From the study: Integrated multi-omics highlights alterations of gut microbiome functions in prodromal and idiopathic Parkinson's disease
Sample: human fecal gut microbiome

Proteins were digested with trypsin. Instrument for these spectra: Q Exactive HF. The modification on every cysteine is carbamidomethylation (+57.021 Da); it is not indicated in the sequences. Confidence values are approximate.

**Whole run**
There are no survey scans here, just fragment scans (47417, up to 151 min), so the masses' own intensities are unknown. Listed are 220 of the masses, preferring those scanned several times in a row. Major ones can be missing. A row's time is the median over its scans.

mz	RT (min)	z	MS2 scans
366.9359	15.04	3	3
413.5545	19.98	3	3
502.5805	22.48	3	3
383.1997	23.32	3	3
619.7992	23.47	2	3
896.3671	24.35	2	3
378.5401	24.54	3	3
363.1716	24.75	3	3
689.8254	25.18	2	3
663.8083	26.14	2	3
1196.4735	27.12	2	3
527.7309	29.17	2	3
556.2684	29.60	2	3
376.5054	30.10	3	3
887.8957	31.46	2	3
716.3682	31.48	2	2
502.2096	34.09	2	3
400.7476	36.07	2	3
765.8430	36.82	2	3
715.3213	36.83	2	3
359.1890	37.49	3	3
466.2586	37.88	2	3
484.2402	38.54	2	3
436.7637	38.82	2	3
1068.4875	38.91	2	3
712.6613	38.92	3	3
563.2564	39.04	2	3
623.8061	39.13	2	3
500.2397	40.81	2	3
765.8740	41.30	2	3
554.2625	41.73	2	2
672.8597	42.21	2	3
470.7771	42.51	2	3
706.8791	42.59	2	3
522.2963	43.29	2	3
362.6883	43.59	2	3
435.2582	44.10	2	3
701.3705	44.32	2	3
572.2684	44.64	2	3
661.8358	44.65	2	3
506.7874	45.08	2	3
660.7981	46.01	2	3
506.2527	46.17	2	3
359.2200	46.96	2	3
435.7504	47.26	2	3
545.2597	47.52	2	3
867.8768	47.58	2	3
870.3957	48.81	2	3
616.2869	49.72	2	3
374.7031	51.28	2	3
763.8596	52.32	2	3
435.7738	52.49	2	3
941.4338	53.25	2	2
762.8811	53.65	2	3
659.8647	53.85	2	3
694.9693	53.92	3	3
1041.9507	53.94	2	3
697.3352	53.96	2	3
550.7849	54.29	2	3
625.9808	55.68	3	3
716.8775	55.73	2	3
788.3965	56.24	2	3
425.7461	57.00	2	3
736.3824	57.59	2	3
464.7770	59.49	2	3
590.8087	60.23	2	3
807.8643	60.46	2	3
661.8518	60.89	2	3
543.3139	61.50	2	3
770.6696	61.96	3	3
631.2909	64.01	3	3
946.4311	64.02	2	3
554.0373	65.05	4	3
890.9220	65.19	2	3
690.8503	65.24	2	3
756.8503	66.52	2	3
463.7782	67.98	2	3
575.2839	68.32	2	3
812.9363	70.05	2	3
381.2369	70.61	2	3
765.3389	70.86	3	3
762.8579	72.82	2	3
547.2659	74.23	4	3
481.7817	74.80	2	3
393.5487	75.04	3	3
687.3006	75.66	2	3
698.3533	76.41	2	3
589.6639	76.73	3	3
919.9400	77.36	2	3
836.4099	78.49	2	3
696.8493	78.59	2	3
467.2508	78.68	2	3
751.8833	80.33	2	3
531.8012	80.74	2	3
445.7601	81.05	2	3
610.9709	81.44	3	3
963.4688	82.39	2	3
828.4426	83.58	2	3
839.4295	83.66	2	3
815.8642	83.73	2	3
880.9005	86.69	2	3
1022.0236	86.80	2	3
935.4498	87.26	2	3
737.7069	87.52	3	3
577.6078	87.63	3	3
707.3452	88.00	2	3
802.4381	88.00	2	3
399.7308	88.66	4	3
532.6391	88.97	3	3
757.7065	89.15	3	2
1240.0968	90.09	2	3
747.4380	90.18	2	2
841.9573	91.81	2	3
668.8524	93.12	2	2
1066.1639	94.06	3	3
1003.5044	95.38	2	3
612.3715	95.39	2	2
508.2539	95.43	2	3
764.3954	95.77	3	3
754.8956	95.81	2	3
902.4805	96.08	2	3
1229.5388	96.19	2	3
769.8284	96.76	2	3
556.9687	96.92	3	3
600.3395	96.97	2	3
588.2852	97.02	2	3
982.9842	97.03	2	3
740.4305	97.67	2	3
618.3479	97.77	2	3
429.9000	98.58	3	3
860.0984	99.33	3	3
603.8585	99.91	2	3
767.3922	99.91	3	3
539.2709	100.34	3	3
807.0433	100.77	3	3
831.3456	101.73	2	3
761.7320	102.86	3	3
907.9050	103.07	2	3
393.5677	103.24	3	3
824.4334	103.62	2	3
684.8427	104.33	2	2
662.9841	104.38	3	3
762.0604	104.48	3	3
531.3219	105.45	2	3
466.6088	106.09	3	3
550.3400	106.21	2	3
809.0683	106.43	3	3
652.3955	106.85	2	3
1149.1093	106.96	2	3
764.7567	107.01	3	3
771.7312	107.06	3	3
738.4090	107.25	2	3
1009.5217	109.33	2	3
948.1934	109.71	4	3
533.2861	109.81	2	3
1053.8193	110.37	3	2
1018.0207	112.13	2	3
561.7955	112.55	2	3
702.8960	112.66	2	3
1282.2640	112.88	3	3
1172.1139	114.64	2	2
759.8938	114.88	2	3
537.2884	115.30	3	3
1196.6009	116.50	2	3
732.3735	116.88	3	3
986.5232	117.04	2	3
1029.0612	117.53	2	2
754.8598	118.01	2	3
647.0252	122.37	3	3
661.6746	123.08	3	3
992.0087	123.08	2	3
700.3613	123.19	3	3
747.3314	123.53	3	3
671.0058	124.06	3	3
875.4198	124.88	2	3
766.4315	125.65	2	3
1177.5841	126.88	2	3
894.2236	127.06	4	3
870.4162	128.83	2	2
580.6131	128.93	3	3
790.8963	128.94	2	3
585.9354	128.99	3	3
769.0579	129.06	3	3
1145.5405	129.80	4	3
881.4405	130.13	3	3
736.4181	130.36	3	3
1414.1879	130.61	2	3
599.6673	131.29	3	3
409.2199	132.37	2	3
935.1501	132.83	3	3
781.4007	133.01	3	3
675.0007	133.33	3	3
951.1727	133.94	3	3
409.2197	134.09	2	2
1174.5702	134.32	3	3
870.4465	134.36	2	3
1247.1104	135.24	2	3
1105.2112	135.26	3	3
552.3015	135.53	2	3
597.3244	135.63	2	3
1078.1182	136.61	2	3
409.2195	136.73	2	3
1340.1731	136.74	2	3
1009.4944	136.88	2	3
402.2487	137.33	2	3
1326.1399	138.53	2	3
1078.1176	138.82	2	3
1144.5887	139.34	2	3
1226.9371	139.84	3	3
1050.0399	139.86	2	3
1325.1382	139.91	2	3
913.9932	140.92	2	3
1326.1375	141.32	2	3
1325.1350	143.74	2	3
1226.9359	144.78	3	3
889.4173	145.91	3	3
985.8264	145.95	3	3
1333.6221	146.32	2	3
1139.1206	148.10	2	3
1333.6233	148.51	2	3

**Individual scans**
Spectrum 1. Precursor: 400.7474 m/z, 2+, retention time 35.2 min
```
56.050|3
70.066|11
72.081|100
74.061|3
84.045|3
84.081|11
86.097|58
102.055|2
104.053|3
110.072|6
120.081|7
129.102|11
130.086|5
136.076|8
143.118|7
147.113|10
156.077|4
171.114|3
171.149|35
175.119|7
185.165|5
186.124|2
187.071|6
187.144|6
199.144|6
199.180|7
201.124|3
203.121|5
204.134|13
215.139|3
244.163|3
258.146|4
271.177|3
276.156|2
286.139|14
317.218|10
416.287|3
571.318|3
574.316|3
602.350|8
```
Peaks accounted for:
m/z 147.113: y(1)
m/z 204.134: y(2)
m/z 317.218: y(3)
m/z 416.287: y(4)
m/z 602.350: y(6)
m/z 199.144: b(2)
m/z 129.102: y(1)-18
m/z 130.086: y(1)-17
m/z 186.124: y(2)-18
m/z 171.149: a(2)
m/z 143.118: int(LG-28)
m/z 171.114: int(LG)
m/z 187.071: int(GE)
m/z 286.139: int(VGE)
m/z 72.081: imm. V
m/z 84.045: imm. E-18
m/z 84.081: imm. K-17
m/z 86.097: imm. L/I
m/z 102.055: imm. E
Peptide call: VVGEVLGK [98%]

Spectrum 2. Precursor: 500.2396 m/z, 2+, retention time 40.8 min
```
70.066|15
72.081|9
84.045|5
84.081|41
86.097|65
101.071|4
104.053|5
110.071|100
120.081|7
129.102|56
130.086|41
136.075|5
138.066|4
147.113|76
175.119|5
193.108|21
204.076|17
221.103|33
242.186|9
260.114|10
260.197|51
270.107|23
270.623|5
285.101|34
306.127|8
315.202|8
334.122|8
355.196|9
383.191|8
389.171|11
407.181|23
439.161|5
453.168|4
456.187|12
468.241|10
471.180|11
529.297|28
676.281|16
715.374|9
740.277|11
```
Peaks accounted for:
m/z 147.113: y(1)
m/z 260.197: y(2)
m/z 529.297: y(5)
m/z 715.374: y(6)
m/z 285.101: b(2)
m/z 471.180: b(3)
m/z 740.277: b(6)
m/z 129.102: y(1)-18
m/z 130.086: y(1)-17
m/z 242.186: y(2)-18
m/z 221.103: b(2)-64
m/z 407.181: b(3)-64
m/z 453.168: b(3)-18
m/z 676.281: b(6)-64
m/z 468.241: parent-64^2
m/z 270.107: int(PGD)
m/z 306.127: int(M[Oxidation]W-28)
m/z 334.122: int(M[Oxidation]W)
m/z 383.191: int(PGDI)
m/z 456.187: int(WPGD)
m/z 70.066: imm. P
m/z 84.081: imm. K-17
m/z 86.097: imm. L/I
m/z 104.053: imm. M
m/z 110.071: imm. H
Peptide call: HM[Oxidation]WPGDIK [99%]

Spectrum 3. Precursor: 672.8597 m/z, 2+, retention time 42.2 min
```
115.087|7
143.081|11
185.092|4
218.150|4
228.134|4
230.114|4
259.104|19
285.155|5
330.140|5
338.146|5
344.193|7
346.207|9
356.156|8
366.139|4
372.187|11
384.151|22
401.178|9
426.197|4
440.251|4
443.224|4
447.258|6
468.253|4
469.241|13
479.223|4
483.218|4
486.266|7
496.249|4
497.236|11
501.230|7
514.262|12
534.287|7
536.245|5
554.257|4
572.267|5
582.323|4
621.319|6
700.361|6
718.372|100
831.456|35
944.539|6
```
Peaks accounted for:
m/z 218.150: y(2)
m/z 346.207: y(4)
m/z 447.258: y(5)
m/z 534.287: y(6)
m/z 621.319: y(7)
m/z 718.372: y(8)
m/z 831.456: y(9)
m/z 944.539: y(10)
m/z 143.081: b(2)
m/z 230.114: b(3)
m/z 401.178: b(5)
m/z 514.262: b(6)
m/z 700.361: y(8)-18
m/z 384.151: b(5)-17
m/z 496.249: b(6)-18
m/z 497.236: b(6)-17
m/z 115.087: a(2)
m/z 486.266: a(6)
m/z 185.092: int(PS)
m/z 228.134: int(NI)
m/z 259.104: int(SGN)
m/z 285.155: int(GNI)
m/z 330.140: int(ASGN)
m/z 372.187: int(SGNI)
m/z 501.230: int(PSSTGA)
Peptide call: AASGNIIPSSTGAAK [99%]

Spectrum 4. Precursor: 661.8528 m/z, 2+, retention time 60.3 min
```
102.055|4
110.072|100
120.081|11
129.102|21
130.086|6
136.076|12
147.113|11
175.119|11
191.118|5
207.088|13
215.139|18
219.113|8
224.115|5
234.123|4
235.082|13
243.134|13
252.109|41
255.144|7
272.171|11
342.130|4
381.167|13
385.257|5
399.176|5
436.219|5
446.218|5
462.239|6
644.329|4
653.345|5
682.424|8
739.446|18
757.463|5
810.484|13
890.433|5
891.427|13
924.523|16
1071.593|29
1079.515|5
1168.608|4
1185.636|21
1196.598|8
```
Peaks accounted for:
m/z 175.119: y(1)
m/z 272.171: y(2)
m/z 385.257: y(3)
m/z 682.424: y(6)
m/z 739.446: y(7)
m/z 810.484: y(8)
m/z 924.523: y(9)
m/z 1071.593: y(10)
m/z 1185.636: y(11)
m/z 252.109: b(2)
m/z 399.176: b(3)
m/z 255.144: y(2)-17
m/z 1168.608: y(11)-17
m/z 235.082: b(2)-17
m/z 381.167: b(3)-18
m/z 224.115: a(2)
m/z 653.345: parent-17^2
m/z 110.072: imm. H
m/z 120.081: imm. F
Peptide call: HNFNAGPSILPR [99%]

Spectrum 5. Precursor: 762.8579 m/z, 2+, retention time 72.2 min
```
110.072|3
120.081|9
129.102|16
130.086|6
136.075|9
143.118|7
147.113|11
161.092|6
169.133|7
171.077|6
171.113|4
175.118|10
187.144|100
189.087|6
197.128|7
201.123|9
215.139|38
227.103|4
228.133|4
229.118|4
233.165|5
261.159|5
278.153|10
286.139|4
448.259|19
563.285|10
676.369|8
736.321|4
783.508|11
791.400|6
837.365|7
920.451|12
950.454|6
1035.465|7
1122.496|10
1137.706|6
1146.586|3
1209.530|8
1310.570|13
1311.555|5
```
Peaks accounted for:
m/z 147.113: y(1)
m/z 278.153: y(2)
m/z 448.259: y(4)
m/z 563.285: y(5)
m/z 676.369: y(6)
m/z 791.400: y(7)
m/z 1035.465: y(9)
m/z 1122.496: y(10)
m/z 1209.530: y(11)
m/z 1310.570: y(12)
m/z 215.139: b(2)
m/z 129.102: y(1)-18
m/z 130.086: y(1)-17
m/z 197.128: b(2)-18
m/z 187.144: a(2)
m/z 143.118: int(GL-28)
m/z 161.092: int(TS-28)
m/z 171.077: int(TS-18)
m/z 171.113: int(GL)
m/z 189.087: int(TS)
m/z 201.123: int(DI-28)
m/z 229.118: int(DI)
m/z 286.139: int(IDG)
Peptide call: TLTSSDEDIDGLMK [99%]

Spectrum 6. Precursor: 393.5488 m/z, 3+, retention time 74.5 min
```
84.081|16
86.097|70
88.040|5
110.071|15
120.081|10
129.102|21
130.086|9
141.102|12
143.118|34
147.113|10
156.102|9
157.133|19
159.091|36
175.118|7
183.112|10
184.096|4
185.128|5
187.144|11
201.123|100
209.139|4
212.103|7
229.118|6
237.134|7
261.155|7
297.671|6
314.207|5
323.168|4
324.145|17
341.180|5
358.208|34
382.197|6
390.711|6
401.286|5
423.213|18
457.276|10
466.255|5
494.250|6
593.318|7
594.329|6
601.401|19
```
Peaks accounted for:
m/z 147.113: y(1)
m/z 261.155: y(2)
m/z 358.208: y(3)
m/z 457.276: y(4)
m/z 594.329: y(5)
m/z 297.671: y(5)^2
m/z 390.711: y(6)^2
m/z 229.118: b(2)
m/z 129.102: y(1)-18
m/z 130.086: y(1)-17
m/z 341.180: y(3)-17
m/z 382.197: y(6)-17^2
m/z 88.040: a(1)
m/z 201.123: a(2)
m/z 209.139: int(HV-28)
m/z 212.103: int(PN)
m/z 237.134: int(HV)
m/z 324.145: int(WH)
m/z 423.213: int(WHV)
m/z 494.250: int(GIWH)
m/z 84.081: imm. K-17
m/z 86.097: imm. L/I
m/z 110.071: imm. H
m/z 159.091: imm. W
Peptide call: DLGIWHVPNK [99%]

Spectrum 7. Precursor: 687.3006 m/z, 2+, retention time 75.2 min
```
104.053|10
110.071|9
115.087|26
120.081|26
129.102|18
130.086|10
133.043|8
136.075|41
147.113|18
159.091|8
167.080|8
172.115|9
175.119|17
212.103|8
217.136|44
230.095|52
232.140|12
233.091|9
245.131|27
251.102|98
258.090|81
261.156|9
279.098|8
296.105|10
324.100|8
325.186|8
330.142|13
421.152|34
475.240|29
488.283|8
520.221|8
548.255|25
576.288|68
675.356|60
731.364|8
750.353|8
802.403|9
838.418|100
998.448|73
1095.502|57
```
Peaks accounted for:
m/z 175.119: y(1)
m/z 232.140: y(2)
m/z 475.240: y(4)
m/z 576.288: y(5)
m/z 675.356: y(6)
m/z 838.418: y(7)
m/z 998.448: y(8)
m/z 1095.502: y(9)
m/z 548.255: y(9)^2
m/z 279.098: b(2)
m/z 251.102: a(2)
m/z 230.095: int(PC-28)
m/z 258.090: int(PC)
m/z 296.105: int(CY-28)
m/z 324.100: int(CY)
m/z 421.152: int(YPC)
m/z 520.221: int(PCYV)
m/z 133.043: imm. C(cam)
m/z 136.075: imm. Y
m/z 159.091: imm. W
Peptide call: DYPCYVTGWGR [99%]

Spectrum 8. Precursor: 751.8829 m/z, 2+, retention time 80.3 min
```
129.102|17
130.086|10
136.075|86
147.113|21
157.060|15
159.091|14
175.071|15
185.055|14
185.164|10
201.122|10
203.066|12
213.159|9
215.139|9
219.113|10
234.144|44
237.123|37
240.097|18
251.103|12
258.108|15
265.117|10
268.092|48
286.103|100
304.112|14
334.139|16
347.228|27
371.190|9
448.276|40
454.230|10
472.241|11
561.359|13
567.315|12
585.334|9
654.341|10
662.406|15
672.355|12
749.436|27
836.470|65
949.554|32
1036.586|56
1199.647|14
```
Peaks accounted for:
m/z 147.113: y(1)
m/z 234.144: y(2)
m/z 347.228: y(3)
m/z 448.276: y(4)
m/z 561.359: y(5)
m/z 662.406: y(6)
m/z 749.436: y(7)
m/z 836.470: y(8)
m/z 949.554: y(9)
m/z 1036.586: y(10)
m/z 1199.647: y(11)
m/z 203.066: b(2)
m/z 304.112: b(3)
m/z 129.102: y(1)-18
m/z 130.086: y(1)-17
m/z 185.055: b(2)-18
m/z 286.103: b(3)-18
m/z 175.071: a(2)
m/z 201.122: int(SL)
m/z 215.139: int(TL)
m/z 237.123: int(TY-28)
m/z 251.103: int(YS)
m/z 265.117: int(TY)
m/z 136.075: imm. Y
Peptide call: DSTYSLSSTLTLSK [99%]

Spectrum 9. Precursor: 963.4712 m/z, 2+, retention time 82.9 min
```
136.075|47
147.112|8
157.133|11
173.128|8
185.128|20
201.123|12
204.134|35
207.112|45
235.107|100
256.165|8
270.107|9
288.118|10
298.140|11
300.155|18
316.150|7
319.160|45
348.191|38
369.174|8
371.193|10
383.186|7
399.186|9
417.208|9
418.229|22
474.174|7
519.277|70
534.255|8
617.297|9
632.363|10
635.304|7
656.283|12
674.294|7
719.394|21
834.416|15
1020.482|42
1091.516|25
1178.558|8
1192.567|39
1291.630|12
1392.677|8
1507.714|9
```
Peaks accounted for:
m/z 147.112: y(1)
m/z 204.134: y(2)
m/z 319.160: y(3)
m/z 418.229: y(4)
m/z 519.277: y(5)
m/z 632.363: y(6)
m/z 719.394: y(7)
m/z 834.416: y(8)
m/z 1020.482: y(10)
m/z 1091.516: y(11)
m/z 1192.567: y(12)
m/z 1291.630: y(13)
m/z 1392.677: y(14)
m/z 1507.714: y(15)
m/z 235.107: b(2)
m/z 348.191: b(3)
m/z 534.255: b(5)
m/z 635.304: b(6)
m/z 617.297: b(6)-18
m/z 207.112: a(2)
m/z 157.133: int(AL-28)
m/z 173.128: int(TV-28)
m/z 185.128: int(AL)
m/z 201.123: int(TV)
m/z 256.165: int(ALA)
m/z 270.107: int(ADT-18)
m/z 288.118: int(ADT)
m/z 298.140: int(DTV-18)
m/z 300.155: int(LAD)
m/z 316.150: int(DTV)
m/z 371.193: int(ALAD)
m/z 136.075: imm. Y
Peptide call: YALADTVTAGEDSITVDGK [99%]

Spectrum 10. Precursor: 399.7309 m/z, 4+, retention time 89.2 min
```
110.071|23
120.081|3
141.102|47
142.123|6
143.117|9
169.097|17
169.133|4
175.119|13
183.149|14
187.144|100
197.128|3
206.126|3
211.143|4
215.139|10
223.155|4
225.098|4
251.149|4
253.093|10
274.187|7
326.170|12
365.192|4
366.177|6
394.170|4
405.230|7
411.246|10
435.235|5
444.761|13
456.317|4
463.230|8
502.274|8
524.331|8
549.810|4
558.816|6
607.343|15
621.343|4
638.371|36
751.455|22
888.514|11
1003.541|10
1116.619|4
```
Peaks accounted for:
m/z 175.119: y(1)
m/z 274.187: y(2)
m/z 411.246: y(3)
m/z 206.126: y(3)^2
m/z 524.331: y(4)
m/z 638.371: y(5)
m/z 751.455: y(6)
m/z 888.514: y(7)
m/z 444.761: y(7)^2
m/z 1003.541: y(8)
m/z 502.274: y(8)^2
m/z 1116.619: y(9)
m/z 558.816: y(9)^2
m/z 607.343: y(10)^2
m/z 405.230: y(10)^3
m/z 215.139: b(2)
m/z 621.343: y(5)-17
m/z 549.810: y(9)-18^2
m/z 197.128: b(2)-18
m/z 187.144: a(2)
m/z 141.102: int(PA-28)
m/z 169.097: int(PA)
m/z 183.149: int(LP-28)
m/z 211.143: int(LP)
m/z 223.155: int(HI-28)
m/z 225.098: int(DH-28)
m/z 251.149: int(HI)
m/z 253.093: int(DH)
m/z 326.170: int(PLD)
m/z 365.192: int(HIN)
m/z 366.177: int(LDH)
m/z 463.230: int(PLDH)
m/z 110.071: imm. H
Peptide call: TLPAPLDHINLHVR [99%]

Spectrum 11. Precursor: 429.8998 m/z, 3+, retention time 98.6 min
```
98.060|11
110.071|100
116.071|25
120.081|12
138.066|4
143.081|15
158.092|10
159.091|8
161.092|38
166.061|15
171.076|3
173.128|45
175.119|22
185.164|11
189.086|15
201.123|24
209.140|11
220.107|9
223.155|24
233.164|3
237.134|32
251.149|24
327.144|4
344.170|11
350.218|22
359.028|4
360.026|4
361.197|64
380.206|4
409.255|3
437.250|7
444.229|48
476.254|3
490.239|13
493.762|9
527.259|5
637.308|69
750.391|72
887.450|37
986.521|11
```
Peaks accounted for:
m/z 175.119: y(1)
m/z 361.197: y(2)
m/z 490.239: y(3)
m/z 637.308: y(4)
m/z 750.391: y(5)
m/z 887.450: y(6)
m/z 444.229: y(6)^2
m/z 986.521: y(7)
m/z 493.762: y(7)^2
m/z 189.086: b(2)
m/z 158.092: y(1)-17
m/z 344.170: y(2)-17
m/z 171.076: b(2)-18
m/z 161.092: a(2)
m/z 173.128: int(SI-28)
m/z 201.123: int(SI)
m/z 209.140: int(VH-28)
m/z 223.155: int(HL-28)
m/z 237.134: int(VH)
m/z 251.149: int(HL)
m/z 350.218: int(IVH)
m/z 437.250: int(SIVH)
m/z 527.259: int(HLFE)
m/z 110.071: imm. H
m/z 120.081: imm. F
m/z 159.091: imm. W
Peptide call: TSIVHLFEWR [99%]

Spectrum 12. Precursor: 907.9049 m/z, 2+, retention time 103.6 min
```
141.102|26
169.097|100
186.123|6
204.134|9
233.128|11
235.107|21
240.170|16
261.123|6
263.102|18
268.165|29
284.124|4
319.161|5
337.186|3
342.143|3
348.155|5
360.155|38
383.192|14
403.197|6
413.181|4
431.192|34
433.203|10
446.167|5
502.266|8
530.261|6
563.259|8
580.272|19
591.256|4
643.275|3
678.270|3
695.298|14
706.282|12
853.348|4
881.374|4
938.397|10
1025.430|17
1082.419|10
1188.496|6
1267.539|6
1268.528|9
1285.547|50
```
Peaks accounted for:
m/z 204.134: y(2)
m/z 319.161: y(3)
m/z 433.203: y(4)
m/z 580.272: y(5)
m/z 695.298: y(6)
m/z 881.374: y(7)
m/z 938.397: y(8)
m/z 1025.430: y(9)
m/z 1188.496: y(10)
m/z 1285.547: y(11)
m/z 643.275: y(11)^2
m/z 263.102: b(2)
m/z 360.155: b(3)
m/z 431.192: b(4)
m/z 530.261: b(5)
m/z 186.123: y(2)-18
m/z 678.270: y(6)-17
m/z 1267.539: y(11)-18
m/z 1268.528: y(11)-17
m/z 342.143: b(3)-18
m/z 413.181: b(4)-18
m/z 235.107: a(2)
m/z 403.197: a(4)
m/z 502.266: a(5)
m/z 141.102: int(PA-28)
m/z 169.097: int(PA)
m/z 233.128: int(PY-28)
m/z 261.123: int(PY)
m/z 268.165: int(PAV)
m/z 348.155: int(PYS)
m/z 446.167: int(SGWD)
m/z 591.256: int(PYSGW)
m/z 706.282: int(PYSGWD)
Peptide call: DFPAVPYSGWDFNDGK [99%]

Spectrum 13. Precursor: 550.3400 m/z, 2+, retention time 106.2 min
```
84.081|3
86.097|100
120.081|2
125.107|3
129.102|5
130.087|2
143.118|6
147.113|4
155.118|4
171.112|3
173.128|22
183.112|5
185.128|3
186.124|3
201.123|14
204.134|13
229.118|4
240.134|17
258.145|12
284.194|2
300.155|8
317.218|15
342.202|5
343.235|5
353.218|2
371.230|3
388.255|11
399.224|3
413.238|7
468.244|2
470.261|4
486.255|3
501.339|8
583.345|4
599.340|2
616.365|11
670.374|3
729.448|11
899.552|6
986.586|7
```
Peaks accounted for:
m/z 147.113: y(1)
m/z 204.134: y(2)
m/z 317.218: y(3)
m/z 388.255: y(4)
m/z 501.339: y(5)
m/z 616.365: y(6)
m/z 729.448: y(7)
m/z 899.552: y(9)
m/z 986.586: y(10)
m/z 201.123: b(2)
m/z 258.145: b(3)
m/z 371.230: b(4)
m/z 599.340: b(6)
m/z 129.102: y(1)-18
m/z 130.087: y(1)-17
m/z 186.124: y(2)-18
m/z 183.112: b(2)-18
m/z 240.134: b(3)-18
m/z 353.218: b(4)-18
m/z 173.128: a(2)
m/z 343.235: a(4)
m/z 143.118: int(GL-28)
m/z 171.112: int(GL)
m/z 185.128: int(LA)
m/z 229.118: int(LD)
m/z 284.194: int(GLL)
m/z 300.155: int(DLA)
m/z 342.202: int(LLD)
m/z 399.224: int(GLLD)
m/z 413.238: int(LDLA)
m/z 84.081: imm. K-17
m/z 86.097: imm. L/I
Peptide call: LSGLLDLALGK [99%]

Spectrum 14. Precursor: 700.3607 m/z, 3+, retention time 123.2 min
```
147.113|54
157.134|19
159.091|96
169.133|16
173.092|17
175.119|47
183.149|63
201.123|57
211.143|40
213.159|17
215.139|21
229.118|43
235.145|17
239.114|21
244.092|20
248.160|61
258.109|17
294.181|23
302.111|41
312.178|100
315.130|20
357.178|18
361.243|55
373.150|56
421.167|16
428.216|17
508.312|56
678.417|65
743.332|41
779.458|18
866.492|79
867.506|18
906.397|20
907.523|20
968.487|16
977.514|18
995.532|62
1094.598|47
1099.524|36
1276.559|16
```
Peaks accounted for:
m/z 147.113: y(1)
m/z 248.160: y(2)
m/z 361.243: y(3)
m/z 508.312: y(4)
m/z 678.417: y(6)
m/z 779.458: y(7)
m/z 866.492: y(8)
m/z 995.532: y(9)
m/z 1094.598: y(10)
m/z 302.111: b(2)
m/z 373.150: b(3)
m/z 743.332: b(7)
m/z 906.397: b(8)
m/z 977.514: y(9)-18
m/z 201.123: int(VE-28)
m/z 215.139: int(LT)
m/z 229.118: int(VE)
m/z 258.109: int(GAE)
m/z 357.178: int(DAIG)
m/z 421.167: int(GAEY)
m/z 159.091: imm. W
Peptide call: WDAIGAEYVVESTGLFLTK [99%]

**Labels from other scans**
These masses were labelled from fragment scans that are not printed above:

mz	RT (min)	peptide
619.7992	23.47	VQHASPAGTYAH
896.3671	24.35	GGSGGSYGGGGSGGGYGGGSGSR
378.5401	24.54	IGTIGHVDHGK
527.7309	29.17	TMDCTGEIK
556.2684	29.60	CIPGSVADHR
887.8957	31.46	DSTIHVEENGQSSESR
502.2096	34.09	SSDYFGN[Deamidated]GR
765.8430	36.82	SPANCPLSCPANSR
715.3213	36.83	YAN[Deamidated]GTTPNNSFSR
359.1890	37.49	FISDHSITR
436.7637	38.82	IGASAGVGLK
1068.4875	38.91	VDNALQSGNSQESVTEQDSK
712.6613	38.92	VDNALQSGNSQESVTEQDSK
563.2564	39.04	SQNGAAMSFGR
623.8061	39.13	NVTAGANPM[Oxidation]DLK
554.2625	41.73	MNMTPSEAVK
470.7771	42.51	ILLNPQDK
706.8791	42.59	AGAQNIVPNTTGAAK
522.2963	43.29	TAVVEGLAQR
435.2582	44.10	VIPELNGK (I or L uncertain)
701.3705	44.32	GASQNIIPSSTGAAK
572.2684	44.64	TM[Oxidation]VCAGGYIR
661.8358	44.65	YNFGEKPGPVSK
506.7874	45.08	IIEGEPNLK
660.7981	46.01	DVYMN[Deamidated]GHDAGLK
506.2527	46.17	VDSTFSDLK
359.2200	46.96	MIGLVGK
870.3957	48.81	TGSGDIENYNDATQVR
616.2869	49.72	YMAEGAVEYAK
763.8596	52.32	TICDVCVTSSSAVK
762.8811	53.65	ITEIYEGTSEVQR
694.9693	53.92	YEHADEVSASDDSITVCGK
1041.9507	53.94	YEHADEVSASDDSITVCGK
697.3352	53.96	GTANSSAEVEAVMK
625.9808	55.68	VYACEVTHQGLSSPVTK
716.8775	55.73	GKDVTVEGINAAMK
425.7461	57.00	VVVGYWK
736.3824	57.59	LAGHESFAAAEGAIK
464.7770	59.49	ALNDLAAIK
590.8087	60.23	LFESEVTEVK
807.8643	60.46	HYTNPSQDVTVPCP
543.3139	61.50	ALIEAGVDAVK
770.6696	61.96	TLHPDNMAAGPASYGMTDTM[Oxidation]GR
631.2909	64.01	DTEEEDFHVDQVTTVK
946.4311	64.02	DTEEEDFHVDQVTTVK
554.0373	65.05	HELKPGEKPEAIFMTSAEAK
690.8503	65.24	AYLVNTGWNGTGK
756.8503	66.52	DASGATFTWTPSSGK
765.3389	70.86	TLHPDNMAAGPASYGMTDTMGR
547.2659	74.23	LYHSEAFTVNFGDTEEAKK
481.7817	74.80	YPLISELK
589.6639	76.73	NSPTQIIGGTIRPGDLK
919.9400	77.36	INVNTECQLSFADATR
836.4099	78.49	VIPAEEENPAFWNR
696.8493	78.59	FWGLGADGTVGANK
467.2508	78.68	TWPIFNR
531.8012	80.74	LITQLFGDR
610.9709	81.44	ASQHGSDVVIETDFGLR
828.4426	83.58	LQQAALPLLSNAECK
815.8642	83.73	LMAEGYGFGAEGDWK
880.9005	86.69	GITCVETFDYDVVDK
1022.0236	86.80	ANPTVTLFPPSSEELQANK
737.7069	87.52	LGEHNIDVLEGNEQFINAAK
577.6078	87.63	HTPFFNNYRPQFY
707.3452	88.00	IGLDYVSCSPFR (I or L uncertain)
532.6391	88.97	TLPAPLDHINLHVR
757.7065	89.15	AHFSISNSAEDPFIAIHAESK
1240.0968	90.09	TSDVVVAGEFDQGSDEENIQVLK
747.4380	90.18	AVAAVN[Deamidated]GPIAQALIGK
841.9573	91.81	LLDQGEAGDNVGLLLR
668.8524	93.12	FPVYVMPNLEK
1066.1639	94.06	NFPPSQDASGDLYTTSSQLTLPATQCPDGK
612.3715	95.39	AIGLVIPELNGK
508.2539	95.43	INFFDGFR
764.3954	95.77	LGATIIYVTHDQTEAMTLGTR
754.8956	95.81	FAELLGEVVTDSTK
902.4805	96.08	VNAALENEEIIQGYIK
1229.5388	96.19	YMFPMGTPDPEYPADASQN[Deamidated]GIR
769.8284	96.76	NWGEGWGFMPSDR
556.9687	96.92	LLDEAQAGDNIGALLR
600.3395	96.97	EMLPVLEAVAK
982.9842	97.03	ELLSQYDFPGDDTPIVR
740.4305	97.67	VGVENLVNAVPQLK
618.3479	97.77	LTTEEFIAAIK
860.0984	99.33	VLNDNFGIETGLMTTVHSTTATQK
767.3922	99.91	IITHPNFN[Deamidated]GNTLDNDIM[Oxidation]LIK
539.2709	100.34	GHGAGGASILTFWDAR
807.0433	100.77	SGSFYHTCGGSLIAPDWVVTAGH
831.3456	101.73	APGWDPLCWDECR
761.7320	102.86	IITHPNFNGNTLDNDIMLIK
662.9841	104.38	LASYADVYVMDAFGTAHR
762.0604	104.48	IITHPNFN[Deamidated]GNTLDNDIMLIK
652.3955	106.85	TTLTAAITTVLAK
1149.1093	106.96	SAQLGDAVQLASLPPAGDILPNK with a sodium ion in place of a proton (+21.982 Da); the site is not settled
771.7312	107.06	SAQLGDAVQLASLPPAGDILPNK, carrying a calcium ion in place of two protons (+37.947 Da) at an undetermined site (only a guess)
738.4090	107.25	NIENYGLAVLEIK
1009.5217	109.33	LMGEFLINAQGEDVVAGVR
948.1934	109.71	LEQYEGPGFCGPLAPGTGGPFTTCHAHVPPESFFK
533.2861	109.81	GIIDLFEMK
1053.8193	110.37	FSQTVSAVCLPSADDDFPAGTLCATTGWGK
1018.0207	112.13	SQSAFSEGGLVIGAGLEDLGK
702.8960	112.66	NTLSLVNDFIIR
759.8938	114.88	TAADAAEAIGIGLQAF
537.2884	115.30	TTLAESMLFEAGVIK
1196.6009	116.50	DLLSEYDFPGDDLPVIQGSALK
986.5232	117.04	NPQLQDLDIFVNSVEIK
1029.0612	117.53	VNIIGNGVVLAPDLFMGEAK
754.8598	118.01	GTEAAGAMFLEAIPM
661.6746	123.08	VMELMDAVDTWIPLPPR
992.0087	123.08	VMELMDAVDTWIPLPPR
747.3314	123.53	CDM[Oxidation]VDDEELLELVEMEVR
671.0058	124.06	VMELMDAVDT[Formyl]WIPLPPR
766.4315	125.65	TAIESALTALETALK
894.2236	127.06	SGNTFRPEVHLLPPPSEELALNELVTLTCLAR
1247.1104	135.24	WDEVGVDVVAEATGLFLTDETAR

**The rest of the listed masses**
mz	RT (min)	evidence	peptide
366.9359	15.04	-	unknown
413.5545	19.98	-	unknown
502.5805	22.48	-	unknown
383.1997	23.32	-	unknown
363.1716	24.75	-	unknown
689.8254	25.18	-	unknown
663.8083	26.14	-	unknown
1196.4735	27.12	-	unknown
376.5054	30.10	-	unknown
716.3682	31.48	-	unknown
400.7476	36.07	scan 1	VVGEVLGK
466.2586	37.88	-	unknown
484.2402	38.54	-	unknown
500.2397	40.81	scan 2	HM[Oxidation]WPGDIK
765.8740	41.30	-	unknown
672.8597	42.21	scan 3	AASGNIIPSSTGAAK
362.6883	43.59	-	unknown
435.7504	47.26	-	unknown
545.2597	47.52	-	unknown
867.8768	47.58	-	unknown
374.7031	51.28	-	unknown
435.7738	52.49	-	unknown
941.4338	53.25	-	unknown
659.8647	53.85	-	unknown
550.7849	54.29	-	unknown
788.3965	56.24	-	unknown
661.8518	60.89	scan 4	HNFNAGPSILPR
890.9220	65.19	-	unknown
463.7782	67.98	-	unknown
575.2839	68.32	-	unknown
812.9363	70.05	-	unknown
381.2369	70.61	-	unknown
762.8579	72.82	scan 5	TLTSSDEDIDGLMK
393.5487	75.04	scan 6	DLGIWHVPNK
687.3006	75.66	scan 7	DYPCYVTGWGR
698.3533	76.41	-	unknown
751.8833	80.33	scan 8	DSTYSLSSTLTLSK
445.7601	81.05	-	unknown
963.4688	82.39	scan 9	YALADTVTAGEDSITVDGK
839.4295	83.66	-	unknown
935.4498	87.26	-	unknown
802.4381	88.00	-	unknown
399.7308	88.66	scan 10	TLPAPLDHINLHVR
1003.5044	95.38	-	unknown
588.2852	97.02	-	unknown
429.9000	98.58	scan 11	TSIVHLFEWR
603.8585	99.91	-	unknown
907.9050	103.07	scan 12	DFPAVPYSGWDFNDGK
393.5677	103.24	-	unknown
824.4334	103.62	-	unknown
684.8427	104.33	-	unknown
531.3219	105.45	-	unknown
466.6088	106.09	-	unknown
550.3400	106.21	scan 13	LSGLLDLALGK
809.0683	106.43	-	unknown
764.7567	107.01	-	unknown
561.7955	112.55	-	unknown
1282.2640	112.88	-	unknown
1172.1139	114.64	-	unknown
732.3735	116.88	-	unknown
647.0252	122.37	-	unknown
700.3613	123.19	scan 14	WDAIGAEYVVESTGLFLTK
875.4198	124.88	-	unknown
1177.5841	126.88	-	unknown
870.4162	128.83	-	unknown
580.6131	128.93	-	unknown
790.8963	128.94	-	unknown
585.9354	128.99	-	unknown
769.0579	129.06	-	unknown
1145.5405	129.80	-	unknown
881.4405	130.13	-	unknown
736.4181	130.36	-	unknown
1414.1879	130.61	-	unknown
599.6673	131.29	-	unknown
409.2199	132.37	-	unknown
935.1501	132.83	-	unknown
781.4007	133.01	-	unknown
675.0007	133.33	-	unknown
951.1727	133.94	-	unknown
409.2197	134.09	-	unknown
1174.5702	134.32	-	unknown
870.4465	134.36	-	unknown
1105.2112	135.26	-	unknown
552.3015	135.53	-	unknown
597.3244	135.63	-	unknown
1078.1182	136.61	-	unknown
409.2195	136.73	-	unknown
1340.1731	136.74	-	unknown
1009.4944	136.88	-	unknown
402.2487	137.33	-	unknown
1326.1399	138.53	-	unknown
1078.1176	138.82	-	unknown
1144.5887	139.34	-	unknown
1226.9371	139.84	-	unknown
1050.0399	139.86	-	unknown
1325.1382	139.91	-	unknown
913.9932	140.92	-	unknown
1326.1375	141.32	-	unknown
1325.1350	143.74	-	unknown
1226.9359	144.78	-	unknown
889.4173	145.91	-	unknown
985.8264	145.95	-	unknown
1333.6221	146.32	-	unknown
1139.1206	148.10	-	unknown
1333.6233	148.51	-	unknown